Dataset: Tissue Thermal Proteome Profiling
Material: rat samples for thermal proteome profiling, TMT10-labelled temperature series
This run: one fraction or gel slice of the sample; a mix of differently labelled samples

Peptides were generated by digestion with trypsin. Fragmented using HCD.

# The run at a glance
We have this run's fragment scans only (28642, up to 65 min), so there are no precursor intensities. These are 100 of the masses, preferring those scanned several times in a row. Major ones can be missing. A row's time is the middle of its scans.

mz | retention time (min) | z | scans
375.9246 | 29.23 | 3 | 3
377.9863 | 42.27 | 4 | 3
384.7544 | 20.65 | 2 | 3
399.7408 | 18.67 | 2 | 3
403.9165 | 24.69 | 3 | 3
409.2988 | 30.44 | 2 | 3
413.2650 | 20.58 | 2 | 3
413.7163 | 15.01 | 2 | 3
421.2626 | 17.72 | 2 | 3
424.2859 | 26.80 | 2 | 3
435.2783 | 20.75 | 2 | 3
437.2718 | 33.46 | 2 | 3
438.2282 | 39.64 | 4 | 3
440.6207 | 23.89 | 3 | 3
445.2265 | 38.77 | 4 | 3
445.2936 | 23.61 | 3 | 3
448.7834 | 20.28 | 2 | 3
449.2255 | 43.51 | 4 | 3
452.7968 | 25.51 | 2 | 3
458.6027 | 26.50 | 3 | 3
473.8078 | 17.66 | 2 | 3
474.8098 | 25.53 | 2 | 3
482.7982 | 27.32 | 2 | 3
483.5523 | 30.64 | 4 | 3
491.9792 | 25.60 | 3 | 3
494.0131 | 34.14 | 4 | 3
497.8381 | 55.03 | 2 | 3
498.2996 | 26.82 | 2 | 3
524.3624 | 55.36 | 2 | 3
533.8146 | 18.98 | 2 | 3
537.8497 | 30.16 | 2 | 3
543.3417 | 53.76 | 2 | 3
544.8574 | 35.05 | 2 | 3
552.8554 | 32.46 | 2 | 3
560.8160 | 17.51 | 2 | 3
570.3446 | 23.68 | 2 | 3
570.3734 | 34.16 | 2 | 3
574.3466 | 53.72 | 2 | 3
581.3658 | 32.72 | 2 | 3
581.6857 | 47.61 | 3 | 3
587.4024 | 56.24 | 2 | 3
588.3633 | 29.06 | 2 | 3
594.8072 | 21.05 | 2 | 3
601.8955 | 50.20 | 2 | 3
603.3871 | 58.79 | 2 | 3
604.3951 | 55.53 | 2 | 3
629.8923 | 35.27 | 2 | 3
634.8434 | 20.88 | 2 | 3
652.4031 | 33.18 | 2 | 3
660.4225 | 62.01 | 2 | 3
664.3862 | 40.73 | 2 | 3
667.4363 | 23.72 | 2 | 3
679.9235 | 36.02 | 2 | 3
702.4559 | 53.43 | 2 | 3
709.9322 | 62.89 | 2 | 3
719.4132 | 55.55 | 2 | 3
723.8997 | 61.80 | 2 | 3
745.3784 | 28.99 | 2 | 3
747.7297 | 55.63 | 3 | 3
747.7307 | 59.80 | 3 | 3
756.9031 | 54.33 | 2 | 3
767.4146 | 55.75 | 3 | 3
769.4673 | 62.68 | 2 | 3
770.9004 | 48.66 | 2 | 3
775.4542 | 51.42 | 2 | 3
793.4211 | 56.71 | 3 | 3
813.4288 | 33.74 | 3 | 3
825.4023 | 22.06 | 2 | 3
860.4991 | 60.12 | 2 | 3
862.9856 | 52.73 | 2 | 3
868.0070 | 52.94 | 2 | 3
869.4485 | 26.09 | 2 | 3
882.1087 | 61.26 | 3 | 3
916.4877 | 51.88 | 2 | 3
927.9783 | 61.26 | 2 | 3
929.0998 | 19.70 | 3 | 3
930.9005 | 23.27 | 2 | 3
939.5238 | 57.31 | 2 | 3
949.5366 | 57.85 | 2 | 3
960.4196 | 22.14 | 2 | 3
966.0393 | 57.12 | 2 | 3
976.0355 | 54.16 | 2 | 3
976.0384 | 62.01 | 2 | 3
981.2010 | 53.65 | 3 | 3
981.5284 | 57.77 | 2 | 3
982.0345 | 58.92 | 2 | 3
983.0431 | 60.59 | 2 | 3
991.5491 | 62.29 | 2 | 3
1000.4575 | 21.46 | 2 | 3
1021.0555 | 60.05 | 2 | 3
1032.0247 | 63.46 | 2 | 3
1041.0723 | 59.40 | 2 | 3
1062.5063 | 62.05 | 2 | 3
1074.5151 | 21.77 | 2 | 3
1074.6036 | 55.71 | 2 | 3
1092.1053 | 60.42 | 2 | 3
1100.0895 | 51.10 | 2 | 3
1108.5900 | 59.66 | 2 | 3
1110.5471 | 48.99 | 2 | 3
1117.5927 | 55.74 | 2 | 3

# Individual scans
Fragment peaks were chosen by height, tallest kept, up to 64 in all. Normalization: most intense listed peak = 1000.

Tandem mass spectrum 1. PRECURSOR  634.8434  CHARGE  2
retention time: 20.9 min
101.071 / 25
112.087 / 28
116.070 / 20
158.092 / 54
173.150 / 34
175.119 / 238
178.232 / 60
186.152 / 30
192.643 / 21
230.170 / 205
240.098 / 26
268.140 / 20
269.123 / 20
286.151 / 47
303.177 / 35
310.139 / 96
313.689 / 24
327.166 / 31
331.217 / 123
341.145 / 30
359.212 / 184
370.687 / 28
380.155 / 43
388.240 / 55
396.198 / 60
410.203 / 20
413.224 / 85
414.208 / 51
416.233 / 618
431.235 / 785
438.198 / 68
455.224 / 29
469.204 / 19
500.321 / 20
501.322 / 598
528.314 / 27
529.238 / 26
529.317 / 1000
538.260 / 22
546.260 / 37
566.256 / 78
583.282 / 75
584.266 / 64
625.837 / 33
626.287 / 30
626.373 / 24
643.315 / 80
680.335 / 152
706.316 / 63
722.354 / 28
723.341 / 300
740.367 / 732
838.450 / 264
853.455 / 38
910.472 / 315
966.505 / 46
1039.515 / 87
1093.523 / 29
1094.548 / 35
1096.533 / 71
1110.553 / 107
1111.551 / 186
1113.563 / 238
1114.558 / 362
Likeliest peptide: (+229.16)-EGIPPDQQR - high
From: Ubiquitin-ribosomal protein eS31 fusion protein (Rps27a, P62982) (or a close relative)
Assignments: {"Imm-Q": 101.071, "Imm-R-NH3": 112.087, "y1-NH3": 158.092, "y1": 175.119, "cleaved tag": 230.170, "y2-NH3": 286.151, "y2": 303.177, "int PPD": 310.139, "a1": 331.217, "int PDQ": 341.145, "b1": 359.212, "y6++": 370.687, "a2": 388.240, "y3-H2O": 413.224, "y3-NH3": 414.208, "b2": 416.233, "y3": 431.235, "int PPDQ": 438.198, "int PDQQ": 469.204, "a3": 501.322, "y4-NH3": 529.238, "b3": 529.317, "y4": 546.260, "int PPDQQ": 566.256, "parent-H2O++": 625.837, "y5-NH3": 626.287, "b4": 626.373, "y5": 643.315, "y6-H2O": 722.354, "y6-NH3": 723.341, "y6": 740.367, "b6": 838.450, "y7": 853.455, "y8": 910.472, "b7": 966.505}

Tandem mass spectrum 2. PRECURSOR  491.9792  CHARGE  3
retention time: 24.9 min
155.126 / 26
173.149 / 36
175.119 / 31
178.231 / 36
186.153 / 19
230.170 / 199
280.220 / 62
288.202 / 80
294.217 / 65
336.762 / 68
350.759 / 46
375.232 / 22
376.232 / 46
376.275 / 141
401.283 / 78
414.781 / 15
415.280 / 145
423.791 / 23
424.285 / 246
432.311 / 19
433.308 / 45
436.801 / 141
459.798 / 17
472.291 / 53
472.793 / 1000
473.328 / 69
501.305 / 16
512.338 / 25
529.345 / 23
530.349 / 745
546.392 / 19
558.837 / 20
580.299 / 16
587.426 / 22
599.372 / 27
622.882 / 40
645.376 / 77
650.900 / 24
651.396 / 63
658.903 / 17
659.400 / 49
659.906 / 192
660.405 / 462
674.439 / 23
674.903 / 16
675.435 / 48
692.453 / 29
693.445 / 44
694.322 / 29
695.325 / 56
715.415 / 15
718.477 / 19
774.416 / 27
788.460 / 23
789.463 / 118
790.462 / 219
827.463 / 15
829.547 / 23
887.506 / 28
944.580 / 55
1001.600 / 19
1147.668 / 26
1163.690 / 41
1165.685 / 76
Likeliest peptide: (+229.16)-K(+229.16)LEDGPK(+229.16) - high
From: Elongation factor 1-alpha 1 (Eef1a1, P62630)
Assignments: {"cleaved tag": 230.170, "b1++": 294.217, "b2++": 350.759, "y1": 376.275, "b3++": 415.280, "b4++": 472.793, "y2": 473.328, "b5++": 501.305, "y3-H2O": 512.338, "y3": 530.349, "b1": 587.426, "y4": 645.376, "y5": 774.416, "b3": 829.547, "y6": 887.506, "b4": 944.580, "b5": 1001.600}

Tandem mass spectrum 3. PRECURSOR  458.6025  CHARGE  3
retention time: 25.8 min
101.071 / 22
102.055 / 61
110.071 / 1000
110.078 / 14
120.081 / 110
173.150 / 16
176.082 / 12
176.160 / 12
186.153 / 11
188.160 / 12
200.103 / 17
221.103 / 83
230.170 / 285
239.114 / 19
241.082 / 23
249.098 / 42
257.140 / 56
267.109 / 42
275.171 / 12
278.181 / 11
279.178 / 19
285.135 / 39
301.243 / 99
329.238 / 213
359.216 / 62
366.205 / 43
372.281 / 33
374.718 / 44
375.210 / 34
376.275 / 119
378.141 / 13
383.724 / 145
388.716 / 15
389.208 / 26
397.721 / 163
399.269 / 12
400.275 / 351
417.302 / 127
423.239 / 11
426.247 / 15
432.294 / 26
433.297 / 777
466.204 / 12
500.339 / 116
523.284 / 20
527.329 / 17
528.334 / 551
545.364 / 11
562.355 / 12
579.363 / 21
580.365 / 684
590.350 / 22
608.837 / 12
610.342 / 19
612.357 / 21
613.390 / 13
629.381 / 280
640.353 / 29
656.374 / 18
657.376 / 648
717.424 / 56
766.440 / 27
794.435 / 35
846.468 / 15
Likeliest peptide: (+229.16)-VAQEHFGK(+229.16) - high
From: Serotransferrin (Tf, P12346)
Assignments: {"Imm-Q": 101.071, "Imm-E": 102.055, "Imm-H": 110.071, "Imm-F": 120.081, "int AQ": 200.103, "cleaved tag": 230.170, "int EH-CO": 239.114, "int EH-H2O": 249.098, "int HF-CO": 257.140, "int EH": 267.109, "int HF": 285.135, "a1": 301.243, "b1": 329.238, "y4++": 359.216, "a2": 372.281, "y1": 376.275, "b5-H2O++": 388.716, "b5-NH3++": 389.208, "b5++": 397.721, "b2": 400.275, "y2": 433.297, "int AQEH": 466.204, "a3": 500.339, "y7++": 523.284, "b3": 528.334, "y3-H2O": 562.355, "y3": 580.365, "a4": 629.381, "b4-NH3": 640.353, "b4": 657.376, "y4": 717.424, "a5": 766.440, "b5": 794.435, "y5": 846.468}

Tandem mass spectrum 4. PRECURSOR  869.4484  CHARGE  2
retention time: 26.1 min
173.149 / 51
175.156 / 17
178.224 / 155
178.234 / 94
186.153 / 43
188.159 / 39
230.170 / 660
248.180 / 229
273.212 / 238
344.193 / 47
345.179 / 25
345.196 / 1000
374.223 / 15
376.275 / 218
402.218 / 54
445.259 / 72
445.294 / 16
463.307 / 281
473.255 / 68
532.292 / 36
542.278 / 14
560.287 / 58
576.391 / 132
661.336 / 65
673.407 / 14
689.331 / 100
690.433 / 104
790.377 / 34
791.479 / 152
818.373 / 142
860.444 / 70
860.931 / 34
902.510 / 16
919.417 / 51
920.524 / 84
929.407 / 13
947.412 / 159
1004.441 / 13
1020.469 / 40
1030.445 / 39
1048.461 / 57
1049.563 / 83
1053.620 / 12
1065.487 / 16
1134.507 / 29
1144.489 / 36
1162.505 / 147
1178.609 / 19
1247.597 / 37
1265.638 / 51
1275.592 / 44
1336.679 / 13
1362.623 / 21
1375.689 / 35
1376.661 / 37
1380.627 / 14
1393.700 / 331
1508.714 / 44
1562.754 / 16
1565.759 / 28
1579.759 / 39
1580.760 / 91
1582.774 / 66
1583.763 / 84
Likeliest peptide: (+229.16)-DGASEEETNLSK(+229.16) - high
From: Carboxylesterase 1D (Ces1d, P16303)
Assignments: {"cleaved tag": 230.170, "b1": 345.196, "a2": 374.223, "y1": 376.275, "b2": 402.218, "a3": 445.259, "y2-H2O": 445.294, "y2": 463.307, "b3": 473.255, "a4": 532.292, "b4-H2O": 542.278, "b4": 560.287, "y3": 576.391, "a5": 661.336, "y4-NH3": 673.407, "b5": 689.331, "y4": 690.433, "a6": 790.377, "y5": 791.479, "b6": 818.373, "parent-H2O++": 860.444, "parent-NH3++": 860.931, "y6-H2O": 902.510, "a7": 919.417, "y6": 920.524, "b7-H2O": 929.407, "b7": 947.412, "a8": 1020.469, "b8-H2O": 1030.445, "b8": 1048.461, "y7": 1049.563, "a9": 1134.507, "b9-H2O": 1144.489, "b9": 1162.505, "y8": 1178.609, "a10": 1247.597, "y9": 1265.638, "b10": 1275.592, "y10": 1336.679, "b11": 1362.623, "y11-H2O": 1375.689, "y11-NH3": 1376.661, "y11": 1393.700}

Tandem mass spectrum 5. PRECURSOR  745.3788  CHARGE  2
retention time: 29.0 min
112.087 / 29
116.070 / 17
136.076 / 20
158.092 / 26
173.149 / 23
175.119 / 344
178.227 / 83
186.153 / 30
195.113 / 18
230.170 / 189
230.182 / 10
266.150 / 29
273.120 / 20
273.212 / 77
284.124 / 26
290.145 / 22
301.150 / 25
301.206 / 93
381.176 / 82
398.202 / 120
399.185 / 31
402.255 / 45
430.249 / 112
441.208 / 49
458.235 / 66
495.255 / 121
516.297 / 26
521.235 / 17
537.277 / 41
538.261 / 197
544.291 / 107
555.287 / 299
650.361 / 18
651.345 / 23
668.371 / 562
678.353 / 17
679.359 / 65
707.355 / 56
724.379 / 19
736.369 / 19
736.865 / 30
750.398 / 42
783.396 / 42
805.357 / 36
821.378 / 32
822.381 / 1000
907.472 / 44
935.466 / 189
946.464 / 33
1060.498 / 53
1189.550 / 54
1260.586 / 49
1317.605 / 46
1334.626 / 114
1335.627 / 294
Likeliest peptide: (+229.16)-AENYDIPPADR - high
From: a variant or close relative of Ubiquitin-like modifier-activating enzyme 1 (Uba1, Q5U300)
Assignments: {"Imm-R-NH3": 112.087, "Imm-Y": 136.076, "y1-NH3": 158.092, "y1": 175.119, "int PP": 195.113, "cleaved tag": 230.170, "int PPA": 266.150, "y2-NH3": 273.120, "a1": 273.212, "int PAD": 284.124, "y2": 290.145, "b1": 301.206, "int PPAD": 381.176, "a2": 402.255, "b2": 430.249, "y4-NH3": 441.208, "y4": 458.235, "a3": 516.297, "y5-H2O": 537.277, "y5-NH3": 538.261, "b3": 544.291, "y5": 555.287, "y6-H2O": 650.361, "y6-NH3": 651.345, "y6": 668.371, "a4": 679.359, "b4": 707.355, "parent-H2O++": 736.369, "parent-NH3++": 736.865, "y7": 783.396, "b5-NH3": 805.357, "b5": 822.381, "a6": 907.472, "b6": 935.466, "y8": 946.464, "y9": 1060.498, "y10": 1189.550}

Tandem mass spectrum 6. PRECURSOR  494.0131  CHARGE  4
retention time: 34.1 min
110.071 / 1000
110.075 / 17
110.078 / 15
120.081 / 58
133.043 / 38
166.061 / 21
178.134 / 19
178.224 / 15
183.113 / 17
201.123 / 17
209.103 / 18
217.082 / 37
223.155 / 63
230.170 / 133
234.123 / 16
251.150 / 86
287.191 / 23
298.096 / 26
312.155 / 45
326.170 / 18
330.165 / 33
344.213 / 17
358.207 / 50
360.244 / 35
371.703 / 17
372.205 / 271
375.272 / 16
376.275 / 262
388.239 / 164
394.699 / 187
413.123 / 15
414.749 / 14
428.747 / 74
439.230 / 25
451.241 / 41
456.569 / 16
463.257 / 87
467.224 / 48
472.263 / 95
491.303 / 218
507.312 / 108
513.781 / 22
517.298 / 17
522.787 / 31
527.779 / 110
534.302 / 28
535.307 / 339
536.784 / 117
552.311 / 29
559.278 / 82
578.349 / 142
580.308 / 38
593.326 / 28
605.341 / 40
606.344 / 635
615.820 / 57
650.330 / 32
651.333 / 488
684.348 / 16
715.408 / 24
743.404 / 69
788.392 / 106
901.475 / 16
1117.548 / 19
Likeliest peptide: (+229.16)-GTFAHLSELHC(+57.02)DK(+229.16) - high
From: Hemoglobin subunit beta-1 (Hbb, P02091) (or a close relative)
Assignments: {"Imm-H": 110.071, "Imm-F": 120.081, "Imm-C(cam)": 133.043, "int LS-H2O": 183.113, "int LS": 201.123, "int AH": 209.103, "int SE": 217.082, "int HL-CO": 223.155, "cleaved tag": 230.170, "int HL": 251.150, "b1": 287.191, "int HC(+57.02)": 298.096, "int LSE-H2O": 312.155, "y3++": 326.170, "int LSE": 330.165, "a2": 360.244, "b5++": 372.205, "y1": 376.275, "b2": 388.239, "y4++": 394.699, "int HC(+57.02)D": 413.123, "b6++": 428.747, "y5++": 451.241, "y9+++": 456.569, "b7-H2O++": 463.257, "int HLSE": 467.224, "b7++": 472.263, "y2": 491.303, "a3": 507.312, "b3-H2O": 517.298, "b8-H2O++": 527.779, "b3": 535.307, "b8++": 536.784, "y7++": 559.278, "a4": 578.349, "b9++": 593.326, "b4": 606.344, "y8++": 615.820, "y3": 651.333, "y9++": 684.348, "a5": 715.408, "b5": 743.404, "y4": 788.392, "y5": 901.475, "y7": 1117.548}

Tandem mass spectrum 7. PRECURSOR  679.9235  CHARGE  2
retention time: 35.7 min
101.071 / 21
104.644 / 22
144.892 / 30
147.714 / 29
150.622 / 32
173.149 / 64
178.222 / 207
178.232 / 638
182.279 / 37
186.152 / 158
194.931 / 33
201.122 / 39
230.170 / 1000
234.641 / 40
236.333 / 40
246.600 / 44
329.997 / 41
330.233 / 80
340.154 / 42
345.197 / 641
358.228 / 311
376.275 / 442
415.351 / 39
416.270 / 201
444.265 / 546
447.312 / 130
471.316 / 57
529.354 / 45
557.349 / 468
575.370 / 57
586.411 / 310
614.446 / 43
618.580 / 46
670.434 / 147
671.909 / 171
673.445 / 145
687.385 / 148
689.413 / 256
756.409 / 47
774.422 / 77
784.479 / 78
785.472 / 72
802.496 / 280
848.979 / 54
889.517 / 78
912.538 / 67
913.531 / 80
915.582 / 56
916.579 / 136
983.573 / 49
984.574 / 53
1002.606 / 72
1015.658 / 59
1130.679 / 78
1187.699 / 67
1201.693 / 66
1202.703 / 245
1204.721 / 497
Likeliest peptide: (+229.16)-DVIINQAK(+229.16) - high
From: Echinoderm microtubule-associated protein-like 4 (Eml4, A0A0G2K2Z0)
Assignments: {"Imm-Q": 101.071, "cleaved tag": 230.170, "b1": 345.197, "y1": 376.275, "a2": 416.270, "b2": 444.265, "y2": 447.312, "a3": 529.354, "b3": 557.349, "y3": 575.370, "b4": 670.434, "y4": 689.413, "b5": 784.479, "y5-NH3": 785.472, "y5": 802.496, "b6": 912.538, "y6": 915.582, "b7": 983.573, "b7 M+1": 984.574}
Probably mixed in: (+229.16)-QLSESPLK(+229.16) [z=2] - y3 586.411, y4 673.445, b4 687.385, b5 774.422, y6 889.517, y7 1002.606

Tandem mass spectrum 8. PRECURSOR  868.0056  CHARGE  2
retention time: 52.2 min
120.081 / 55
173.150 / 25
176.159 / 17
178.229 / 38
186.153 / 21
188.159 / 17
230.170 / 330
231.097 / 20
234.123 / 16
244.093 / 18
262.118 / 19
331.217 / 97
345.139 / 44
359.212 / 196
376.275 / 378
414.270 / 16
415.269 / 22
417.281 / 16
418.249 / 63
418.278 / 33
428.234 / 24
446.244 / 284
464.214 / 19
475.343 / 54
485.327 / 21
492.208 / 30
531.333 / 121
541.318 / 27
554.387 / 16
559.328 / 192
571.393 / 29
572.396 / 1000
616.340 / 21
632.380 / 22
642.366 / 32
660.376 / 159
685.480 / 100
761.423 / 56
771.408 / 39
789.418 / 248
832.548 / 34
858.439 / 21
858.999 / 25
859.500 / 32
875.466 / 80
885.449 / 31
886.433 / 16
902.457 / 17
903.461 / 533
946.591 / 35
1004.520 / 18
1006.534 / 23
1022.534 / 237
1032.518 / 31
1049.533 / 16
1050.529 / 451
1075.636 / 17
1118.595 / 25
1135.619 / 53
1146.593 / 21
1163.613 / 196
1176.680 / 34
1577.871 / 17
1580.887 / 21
Likeliest peptide: (+229.16)-ESITENFIPVK(+229.16) - high
From: Calcium-binding and spermatid-specific protein 1 (Cabs1, Q68FX6)
Assignments: {"Imm-F": 120.081, "cleaved tag": 230.170, "int TE": 231.097, "int NF-CO": 234.123, "int EN": 244.093, "int NF": 262.118, "a1": 331.217, "int TEN": 345.139, "b1": 359.212, "y1": 376.275, "a2": 418.249, "b2-H2O": 428.234, "b2": 446.244, "y2": 475.343, "int TENF": 492.208, "a3": 531.333, "b3-H2O": 541.318, "y3-H2O": 554.387, "b3": 559.328, "y3": 572.396, "a4": 632.380, "b4-H2O": 642.366, "b4": 660.376, "y4": 685.480, "a5": 761.423, "b5-H2O": 771.408, "b5": 789.418, "y5": 832.548, "parent-H2O++": 858.999, "parent-H2O++ M+1": 859.500, "a6": 875.466, "b6-H2O": 885.449, "b6-NH3": 886.433, "b6": 903.461, "y6": 946.591, "a7": 1022.534, "b7-H2O": 1032.518, "b7": 1050.529, "y7": 1075.636, "a8": 1135.619, "b8-NH3": 1146.593, "b8": 1163.613, "y8": 1176.680}

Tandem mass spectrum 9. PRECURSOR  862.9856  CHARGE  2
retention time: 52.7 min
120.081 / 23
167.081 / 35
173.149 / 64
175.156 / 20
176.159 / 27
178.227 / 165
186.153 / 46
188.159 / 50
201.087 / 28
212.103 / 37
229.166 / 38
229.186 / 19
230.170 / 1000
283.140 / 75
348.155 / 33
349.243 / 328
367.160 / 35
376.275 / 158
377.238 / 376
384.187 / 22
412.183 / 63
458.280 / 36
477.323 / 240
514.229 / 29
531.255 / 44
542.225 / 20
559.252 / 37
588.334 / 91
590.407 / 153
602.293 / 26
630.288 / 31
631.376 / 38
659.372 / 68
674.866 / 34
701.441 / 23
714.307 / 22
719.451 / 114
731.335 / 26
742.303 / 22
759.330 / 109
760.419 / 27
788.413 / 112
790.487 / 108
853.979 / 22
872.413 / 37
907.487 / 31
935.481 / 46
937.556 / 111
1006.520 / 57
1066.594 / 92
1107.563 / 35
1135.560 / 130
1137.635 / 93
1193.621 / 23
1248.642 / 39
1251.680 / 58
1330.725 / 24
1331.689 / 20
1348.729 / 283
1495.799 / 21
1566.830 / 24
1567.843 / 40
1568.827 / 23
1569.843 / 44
Likeliest peptide: (+229.16)-FPNAEFAEITK(+229.16) - high
From: Albumin (Alb, P02770)
Assignments: {"Imm-F": 120.081, "int AE": 201.087, "int PN": 212.103, "cleaved tag": 230.170, "int PNA": 283.140, "int AEF": 348.155, "a1": 349.243, "y1": 376.275, "b1": 377.238, "int PNAE": 412.183, "y2": 477.323, "int PNAEF": 559.252, "b3": 588.334, "y3": 590.407, "int PNAEFA": 630.288, "a4": 631.376, "b4": 659.372, "y10++": 674.866, "y4-H2O": 701.441, "y4": 719.451, "a5": 760.419, "b5": 788.413, "y5": 790.487, "parent-H2O++": 853.979, "a6": 907.487, "b6": 935.481, "y6": 937.556, "b7": 1006.520, "y7": 1066.594, "a8": 1107.563, "b8": 1135.560, "y8": 1137.635, "b9": 1248.642, "y9": 1251.680, "y10-H2O": 1330.725, "b10-H2O": 1331.689, "y10": 1348.729}

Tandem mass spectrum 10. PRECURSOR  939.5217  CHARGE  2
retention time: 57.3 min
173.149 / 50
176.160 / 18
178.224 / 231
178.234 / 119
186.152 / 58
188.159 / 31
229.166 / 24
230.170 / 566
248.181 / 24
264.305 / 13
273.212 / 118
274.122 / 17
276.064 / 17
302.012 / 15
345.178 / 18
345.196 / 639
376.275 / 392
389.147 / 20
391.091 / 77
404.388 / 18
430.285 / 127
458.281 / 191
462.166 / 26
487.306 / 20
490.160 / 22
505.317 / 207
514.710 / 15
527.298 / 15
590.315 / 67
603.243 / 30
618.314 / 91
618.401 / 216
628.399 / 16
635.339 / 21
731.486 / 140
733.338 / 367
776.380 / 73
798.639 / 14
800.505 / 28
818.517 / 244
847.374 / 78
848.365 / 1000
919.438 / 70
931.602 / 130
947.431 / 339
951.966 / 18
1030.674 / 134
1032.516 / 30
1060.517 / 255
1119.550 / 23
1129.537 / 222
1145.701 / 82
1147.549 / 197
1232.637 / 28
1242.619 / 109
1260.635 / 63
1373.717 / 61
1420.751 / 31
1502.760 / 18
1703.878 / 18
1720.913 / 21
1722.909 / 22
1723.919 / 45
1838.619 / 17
Likeliest peptide: (+229.16)-DIC(+57.02)N(+0.98)DVLSLLEK(+229.16) - high
From: 14-3-3 protein zeta/delta (Ywhaz, P63102)
Assignments: {"cleaved tag": 230.170, "int IC(+57.02)": 274.122, "int C(+57.02)N(+0.98)": 276.064, "b1": 345.196, "y1": 376.275, "int IC(+57.02)N(+0.98)": 389.147, "int C(+57.02)N(+0.98)D": 391.091, "a2": 430.285, "b2": 458.281, "y2-H2O": 487.306, "int C(+57.02)N(+0.98)DV": 490.160, "y2": 505.317, "a3": 590.315, "b3": 618.314, "y3": 618.401, "y4": 731.486, "b4": 733.338, "y5-H2O": 800.505, "y5": 818.517, "b5": 848.365, "a6": 919.438, "y6": 931.602, "b6": 947.431, "y7": 1030.674, "a7": 1032.516, "b7": 1060.517, "a8": 1119.550, "b8-H2O": 1129.537, "y8": 1145.701, "b8": 1147.549, "a9": 1232.637, "b9-H2O": 1242.619, "b9": 1260.635, "b10": 1373.717, "y10": 1420.751, "b11": 1502.760}

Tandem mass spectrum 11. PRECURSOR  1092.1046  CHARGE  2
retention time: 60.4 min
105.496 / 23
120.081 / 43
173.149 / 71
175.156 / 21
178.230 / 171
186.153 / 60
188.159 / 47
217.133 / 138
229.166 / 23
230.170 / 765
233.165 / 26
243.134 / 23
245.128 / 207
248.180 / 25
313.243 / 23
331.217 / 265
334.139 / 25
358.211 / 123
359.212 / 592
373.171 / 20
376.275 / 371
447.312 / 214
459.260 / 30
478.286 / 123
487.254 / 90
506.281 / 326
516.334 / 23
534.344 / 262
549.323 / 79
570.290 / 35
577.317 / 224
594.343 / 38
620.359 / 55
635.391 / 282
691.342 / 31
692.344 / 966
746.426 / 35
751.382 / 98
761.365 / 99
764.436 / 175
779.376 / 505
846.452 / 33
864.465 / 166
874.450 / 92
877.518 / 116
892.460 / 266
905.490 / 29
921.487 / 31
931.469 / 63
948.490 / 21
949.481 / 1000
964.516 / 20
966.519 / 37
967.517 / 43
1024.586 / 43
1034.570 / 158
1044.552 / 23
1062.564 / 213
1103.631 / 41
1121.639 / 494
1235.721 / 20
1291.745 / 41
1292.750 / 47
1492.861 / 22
Likeliest peptide: (+229.16)-EFADSLGIPFLETSAK(+229.16) - high
From: Ras-related protein Rab-1A (Rab1A, Q6NYB7)
Assignments: {"Imm-F": 120.081, "int PF-CO": 217.133, "cleaved tag": 230.170, "int LE": 243.134, "int PF": 245.128, "a1": 331.217, "int FAD": 334.139, "int IPF": 358.211, "b1": 359.212, "int DSLG": 373.171, "y1": 376.275, "y2": 447.312, "a2": 478.286, "int PFLE": 487.254, "b2": 506.281, "y3-H2O": 516.334, "y3": 534.344, "a3": 549.323, "b3": 577.317, "y4": 635.391, "b4": 692.344, "y12++": 746.426, "a5": 751.382, "b5-H2O": 761.365, "y5": 764.436, "b5": 779.376, "a6": 864.465, "b6-H2O": 874.450, "y6": 877.518, "b6": 892.460, "a7": 921.487, "b7-H2O": 931.469, "b7": 949.481, "y7": 1024.586, "a8": 1034.570, "b8-H2O": 1044.552, "b8": 1062.564, "y8-H2O": 1103.631, "y8": 1121.639, "y10": 1291.745, "y10 M+1": 1292.750}

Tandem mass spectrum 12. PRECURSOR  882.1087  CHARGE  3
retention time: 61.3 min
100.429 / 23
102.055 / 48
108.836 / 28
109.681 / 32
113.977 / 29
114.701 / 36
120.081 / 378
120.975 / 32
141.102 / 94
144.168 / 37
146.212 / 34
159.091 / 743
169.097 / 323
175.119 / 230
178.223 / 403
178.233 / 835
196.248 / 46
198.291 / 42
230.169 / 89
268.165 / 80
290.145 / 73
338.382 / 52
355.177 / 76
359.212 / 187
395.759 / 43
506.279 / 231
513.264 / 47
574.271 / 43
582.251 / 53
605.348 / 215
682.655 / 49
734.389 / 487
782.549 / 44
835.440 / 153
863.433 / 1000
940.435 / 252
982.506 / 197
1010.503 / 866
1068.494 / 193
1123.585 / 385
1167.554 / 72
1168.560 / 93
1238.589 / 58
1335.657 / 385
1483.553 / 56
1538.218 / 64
Likeliest peptide: (+229.16)-EFVEEFIWPAVQSSALYEDR - high
From: Argininosuccinate synthase (Ass1, P09034)
Assignments: {"Imm-E": 102.055, "Imm-F": 120.081, "int PA-CO": 141.102, "Imm-W": 159.091, "int PA": 169.097, "y1": 175.119, "cleaved tag": 230.169, "int PAV": 268.165, "y2": 290.145, "int WPA": 355.177, "b1": 359.212, "b2": 506.279, "y4": 582.251, "b3": 605.348, "b4": 734.389, "a5": 835.440, "b5": 863.433, "y8": 940.435, "a6": 982.506, "b6": 1010.503, "y9": 1068.494, "b7": 1123.585, "y10": 1167.554, "y10 M+1": 1168.560, "y11": 1238.589, "y12": 1335.657}

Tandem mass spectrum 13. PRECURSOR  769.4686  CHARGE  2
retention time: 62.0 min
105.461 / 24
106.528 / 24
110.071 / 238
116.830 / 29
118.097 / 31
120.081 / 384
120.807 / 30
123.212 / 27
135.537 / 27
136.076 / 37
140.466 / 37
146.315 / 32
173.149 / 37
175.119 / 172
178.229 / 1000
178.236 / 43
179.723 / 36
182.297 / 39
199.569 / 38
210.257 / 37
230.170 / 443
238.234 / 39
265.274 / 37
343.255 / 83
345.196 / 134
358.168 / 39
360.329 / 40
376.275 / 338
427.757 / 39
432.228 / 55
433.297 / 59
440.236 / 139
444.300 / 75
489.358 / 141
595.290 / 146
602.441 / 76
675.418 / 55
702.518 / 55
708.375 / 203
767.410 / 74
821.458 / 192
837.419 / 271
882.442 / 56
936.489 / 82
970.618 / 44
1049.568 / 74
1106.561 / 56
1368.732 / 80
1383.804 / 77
Likeliest peptide: (+229.16)-N(+0.98)SYLEVLLK(+229.16) - high
From: Protein disulfide-isomerase A6 (Pdia6, Q63081)
Assignments: {"Imm-Y": 136.076, "cleaved tag": 230.170, "b1": 345.196, "y1": 376.275, "b2": 432.228, "y2": 489.358, "b3": 595.290, "y3": 602.441, "b4": 708.375, "b5": 837.419, "b6": 936.489, "b7": 1049.568}

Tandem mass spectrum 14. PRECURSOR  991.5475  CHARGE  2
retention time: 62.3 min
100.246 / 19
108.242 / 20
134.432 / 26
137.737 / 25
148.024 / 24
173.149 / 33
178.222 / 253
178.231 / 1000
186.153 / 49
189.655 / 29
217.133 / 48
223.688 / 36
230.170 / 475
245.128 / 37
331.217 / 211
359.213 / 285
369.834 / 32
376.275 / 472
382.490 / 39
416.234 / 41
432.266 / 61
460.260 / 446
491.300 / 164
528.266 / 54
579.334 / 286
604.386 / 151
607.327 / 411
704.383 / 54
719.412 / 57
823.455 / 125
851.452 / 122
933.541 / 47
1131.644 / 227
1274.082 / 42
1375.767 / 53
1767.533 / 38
Likeliest peptide: (+229.16)-ETFPFPTTLDIDK(+229.16) - high
From: Small membrane A-kinase anchor protein (C9h2orf88, A0ABK0LCK5)
Assignments: {"int FP-CO": 217.133, "cleaved tag": 230.170, "int FP": 245.128, "a1": 331.217, "b1": 359.213, "y1": 376.275, "a2": 432.266, "b2": 460.260, "y2": 491.300, "int PTTLD": 528.266, "a3": 579.334, "y3": 604.386, "b3": 607.327, "b4": 704.383, "y4": 719.412, "a5": 823.455, "b5": 851.452, "y6": 933.541, "y8": 1131.644, "y10": 1375.767}

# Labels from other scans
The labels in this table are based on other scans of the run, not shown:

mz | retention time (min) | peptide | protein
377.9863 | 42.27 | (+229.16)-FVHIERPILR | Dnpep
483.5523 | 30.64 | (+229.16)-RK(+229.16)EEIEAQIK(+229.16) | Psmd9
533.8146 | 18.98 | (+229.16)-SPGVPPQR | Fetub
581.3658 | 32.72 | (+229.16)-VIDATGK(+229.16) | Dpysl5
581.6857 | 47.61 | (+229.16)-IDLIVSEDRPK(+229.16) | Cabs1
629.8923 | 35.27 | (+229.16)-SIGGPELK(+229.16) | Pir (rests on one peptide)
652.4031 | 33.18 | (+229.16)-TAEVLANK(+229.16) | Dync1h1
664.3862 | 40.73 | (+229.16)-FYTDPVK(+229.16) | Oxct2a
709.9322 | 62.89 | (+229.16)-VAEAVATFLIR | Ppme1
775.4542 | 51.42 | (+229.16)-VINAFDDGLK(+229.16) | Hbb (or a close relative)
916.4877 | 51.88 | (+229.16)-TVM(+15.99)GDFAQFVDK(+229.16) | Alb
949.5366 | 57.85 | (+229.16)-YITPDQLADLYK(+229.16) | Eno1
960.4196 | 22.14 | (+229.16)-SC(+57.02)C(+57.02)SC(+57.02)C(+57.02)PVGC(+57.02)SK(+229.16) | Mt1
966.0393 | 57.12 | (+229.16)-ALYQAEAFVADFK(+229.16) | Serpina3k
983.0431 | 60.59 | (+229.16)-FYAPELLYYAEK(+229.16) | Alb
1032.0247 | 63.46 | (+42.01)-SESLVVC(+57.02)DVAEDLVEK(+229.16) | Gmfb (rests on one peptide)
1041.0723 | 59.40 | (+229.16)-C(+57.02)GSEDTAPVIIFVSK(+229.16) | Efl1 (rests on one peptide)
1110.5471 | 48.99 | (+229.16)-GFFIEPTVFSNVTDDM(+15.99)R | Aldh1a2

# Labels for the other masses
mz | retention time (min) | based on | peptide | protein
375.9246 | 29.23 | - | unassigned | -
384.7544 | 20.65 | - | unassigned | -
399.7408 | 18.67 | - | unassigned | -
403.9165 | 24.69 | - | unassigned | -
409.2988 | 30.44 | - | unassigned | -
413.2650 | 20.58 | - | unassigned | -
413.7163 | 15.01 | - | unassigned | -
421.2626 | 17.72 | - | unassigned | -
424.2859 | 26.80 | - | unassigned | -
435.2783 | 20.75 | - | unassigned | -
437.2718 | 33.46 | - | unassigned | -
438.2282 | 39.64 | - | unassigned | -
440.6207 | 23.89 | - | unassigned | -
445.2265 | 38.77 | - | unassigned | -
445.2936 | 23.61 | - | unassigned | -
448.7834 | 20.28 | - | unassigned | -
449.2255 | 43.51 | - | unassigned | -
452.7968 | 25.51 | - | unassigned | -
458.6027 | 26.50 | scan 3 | (+229.16)-VAQEHFGK(+229.16) | Tf
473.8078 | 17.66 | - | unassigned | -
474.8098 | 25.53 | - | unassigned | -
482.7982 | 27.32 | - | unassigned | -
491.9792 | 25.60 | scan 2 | (+229.16)-K(+229.16)LEDGPK(+229.16) | Eef1a1
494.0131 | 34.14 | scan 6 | (+229.16)-GTFAHLSELHC(+57.02)DK(+229.16) | Hbb (or a close relative)
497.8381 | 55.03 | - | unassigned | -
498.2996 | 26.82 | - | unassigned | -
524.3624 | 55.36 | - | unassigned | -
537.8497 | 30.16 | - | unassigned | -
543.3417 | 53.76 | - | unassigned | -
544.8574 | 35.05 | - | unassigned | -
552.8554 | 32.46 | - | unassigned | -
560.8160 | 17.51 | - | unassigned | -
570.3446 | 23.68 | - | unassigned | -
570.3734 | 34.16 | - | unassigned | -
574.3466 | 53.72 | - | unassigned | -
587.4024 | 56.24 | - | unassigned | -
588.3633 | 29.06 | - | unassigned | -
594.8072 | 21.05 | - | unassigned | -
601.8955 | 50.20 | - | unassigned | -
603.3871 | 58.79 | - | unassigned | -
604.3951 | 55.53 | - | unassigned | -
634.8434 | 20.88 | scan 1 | (+229.16)-EGIPPDQQR | Rps27a (or a close relative)
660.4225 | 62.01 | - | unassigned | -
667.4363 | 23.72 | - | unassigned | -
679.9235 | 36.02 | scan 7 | (+229.16)-DVIINQAK(+229.16) | Eml4
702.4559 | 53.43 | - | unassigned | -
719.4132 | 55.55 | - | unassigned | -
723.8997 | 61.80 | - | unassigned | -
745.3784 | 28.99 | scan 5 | (+229.16)-AENYDIPPADR | a variant or close relative of Uba1
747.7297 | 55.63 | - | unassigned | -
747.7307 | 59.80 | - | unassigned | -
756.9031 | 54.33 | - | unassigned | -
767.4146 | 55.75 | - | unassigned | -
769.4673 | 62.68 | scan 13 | (+229.16)-N(+0.98)SYLEVLLK(+229.16) | Pdia6
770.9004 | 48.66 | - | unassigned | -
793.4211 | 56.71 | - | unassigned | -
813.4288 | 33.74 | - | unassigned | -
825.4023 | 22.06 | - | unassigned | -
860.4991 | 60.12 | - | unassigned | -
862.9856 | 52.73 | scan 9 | (+229.16)-FPNAEFAEITK(+229.16) | Alb
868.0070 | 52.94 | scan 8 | (+229.16)-ESITENFIPVK(+229.16) | Cabs1
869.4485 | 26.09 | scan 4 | (+229.16)-DGASEEETNLSK(+229.16) | Ces1d
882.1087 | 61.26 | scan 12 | (+229.16)-EFVEEFIWPAVQSSALYEDR | Ass1
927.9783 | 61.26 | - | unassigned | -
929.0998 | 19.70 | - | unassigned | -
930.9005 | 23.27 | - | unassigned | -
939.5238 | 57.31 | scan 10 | (+229.16)-DIC(+57.02)N(+0.98)DVLSLLEK(+229.16) | Ywhaz
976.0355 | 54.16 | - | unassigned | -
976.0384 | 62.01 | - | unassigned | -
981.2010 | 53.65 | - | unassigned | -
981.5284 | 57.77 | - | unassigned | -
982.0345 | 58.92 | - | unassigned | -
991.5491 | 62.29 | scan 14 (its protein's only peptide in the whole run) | (+229.16)-ETFPFPTTLDIDK(+229.16) | C9h2orf88 (rests on one peptide)
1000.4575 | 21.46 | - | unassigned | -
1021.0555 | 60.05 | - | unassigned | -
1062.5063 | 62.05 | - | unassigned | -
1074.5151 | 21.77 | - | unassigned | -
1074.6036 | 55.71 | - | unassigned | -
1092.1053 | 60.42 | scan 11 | (+229.16)-EFADSLGIPFLETSAK(+229.16) | Rab1A
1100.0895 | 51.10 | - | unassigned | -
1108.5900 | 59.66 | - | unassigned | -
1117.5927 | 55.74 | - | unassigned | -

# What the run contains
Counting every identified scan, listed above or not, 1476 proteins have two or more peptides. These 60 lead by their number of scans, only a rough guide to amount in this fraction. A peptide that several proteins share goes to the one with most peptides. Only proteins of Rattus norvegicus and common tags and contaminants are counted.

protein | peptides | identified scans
Albumin (Alb, P02770) | 33 | 66
Hemoglobin subunit beta-1 (Hbb, P02091) | 14 | 38
Heat shock protein HSP 90-alpha (Hsp90aa1, P82995) | 22 | 37
Nuclear autoantigenic sperm protein (Nasp, Q66HD3) | 18 | 34
Endoplasmin (Hsp90b1, Q66HD0) | 23 | 33
Serotransferrin (Tf, P12346) | 21 | 31
Heat shock-related 70 kDa protein 2 (Hspa2, P14659) | 14 | 30
Cytoplasmic dynein 1 heavy chain 1 (Dync1h1, P38650) | 22 | 27
Endoplasmic reticulum chaperone BiP (Hspa5, P06761) | 18 | 25
Protein disulfide-isomerase A3 (Pdia3, P11598) | 21 | 23
AHNAK nucleoprotein (Ahnak, A0ABK0LFP9) | 20 | 23
Transitional endoplasmic reticulum ATPase (Vcp, P46462) | 15 | 23
Calreticulin (Calr, P18418) | 13 | 23
Glutathione S-transferase Mu 2 (Gstm2, P08010) | 12 | 23
Vinculin (Vcl, P85972) | 17 | 22
Heat shock cognate 71 kDa protein (Hspa8, P63018) | 16 | 22
A-kinase anchor protein 12 (Akap12, Q5QD51) | 16 | 22
Elongation factor 2 (Eef2, P05197) | 15 | 22
Alpha-1-inhibitor 3 (A1i3, P14046) | 17 | 21
Importin 5 (Ipo5, A0ABK0LAL4) | 12 | 21
Spectrin beta chain (Sptbn1, A6JQC5) | 13 | 20
Calcium-binding and spermatid-specific protein 1 (Cabs1, Q68FX6) | 8 | 20
Talin 1 (Tln1, G3V852) | 17 | 19
14-3-3 protein epsilon (Ywhae, P62260) | 12 | 19
Tubulin beta-4B chain (Tubb4b, Q6P9T8) | 12 | 19
Heat shock 70 kDa protein 4L (Hspa4l, F7F2F3) | 11 | 19
L-lactate dehydrogenase B chain (Ldhb, P42123) | 8 | 19
Glutamine synthetase (Glul, P09606) | 7 | 18
Complement C3 (C3, P01026) | 14 | 17
Pyruvate kinase PKM (Pkm, P11980) | 12 | 17
T-complex protein 1 subunit epsilon (Cct5, Q68FQ0) | 11 | 17
Ubiquitin-like modifier-activating enzyme 1 (Uba1, Q5U300) | 11 | 17
Protease 1 (P15636, Achromobacter lyticus), a common contaminant | 10 | 17
3-ketoacyl-CoA thiolase, mitochondrial (Acaa2, P13437) | 9 | 17
Polyadenylate-binding protein 1 (Pabpc1, Q9EPH8) | 13 | 16
Calmegin (Clgn, D3ZFS2) | 11 | 16
Heat shock 70 kDa protein 1-like (Hspa1l, P55063) | 9 | 16
Tubulin alpha-1A chain (Tuba1a, P68370) (or a close relative) | 12 | 15
Actin, cytoplasmic 2 (Actg1, P63259) (or a close relative) | 11 | 15
Heat shock 70 kDa protein 4 (Hspa4, O88600) | 11 | 15
Crystallin beta-gamma domain containing 3 (Crybg3, M0RDY6) | 11 | 15
Hemoglobin subunit alpha-1/2 (Hba1, P01946) | 9 | 15
L-lactate dehydrogenase C chain (Ldhc, P19629) | 8 | 15
14-3-3 protein zeta/delta (Ywhaz, P63102) | 8 | 15
Peptidyl-prolyl cis-trans isomerase A (Ppia, P10111) | 7 | 15
T-complex protein 1 subunit gamma (Cct3, Q6P502) | 12 | 14
Myosin-10 (Myh11, A0A8I6A8G7) | 12 | 14
Glyceraldehyde-3-phosphate dehydrogenase (Gapdh, P04797) | 11 | 14
Malate dehydrogenase, mitochondrial (Mdh2, P04636) | 11 | 14
Thimet oligopeptidase (Thop1, P24155) | 9 | 14
Isoaspartyl peptidase/L-asparaginase (Asrgl1, Q8VI04) | 8 | 14
T-complex protein 1 subunit alpha (Tcp1, P28480) | 8 | 14
Aldo-keto reductase family 1 member B1 (Akr1b1, P07943) | 7 | 14
Galectin-1 (Lgals1, P11762) | 5 | 14
Alpha-enolase (Eno1, P04764) | 11 | 13
Protein disulfide-isomerase-like protein of the testis (Pdilt, Q5XI02) | 10 | 13
Cullin-associated NEDD8-dissociated protein 1 (Cand1, P97536) | 10 | 13
Microtubule-associated protein 1B (Map1b, P15205) | 10 | 13
Nucleoprotein TPR (Tpr, F1MA98) | 10 | 13
Heterogeneous nuclear ribonucleoprotein A3 (Hnrnpa3, Q6URK4) | 9 | 13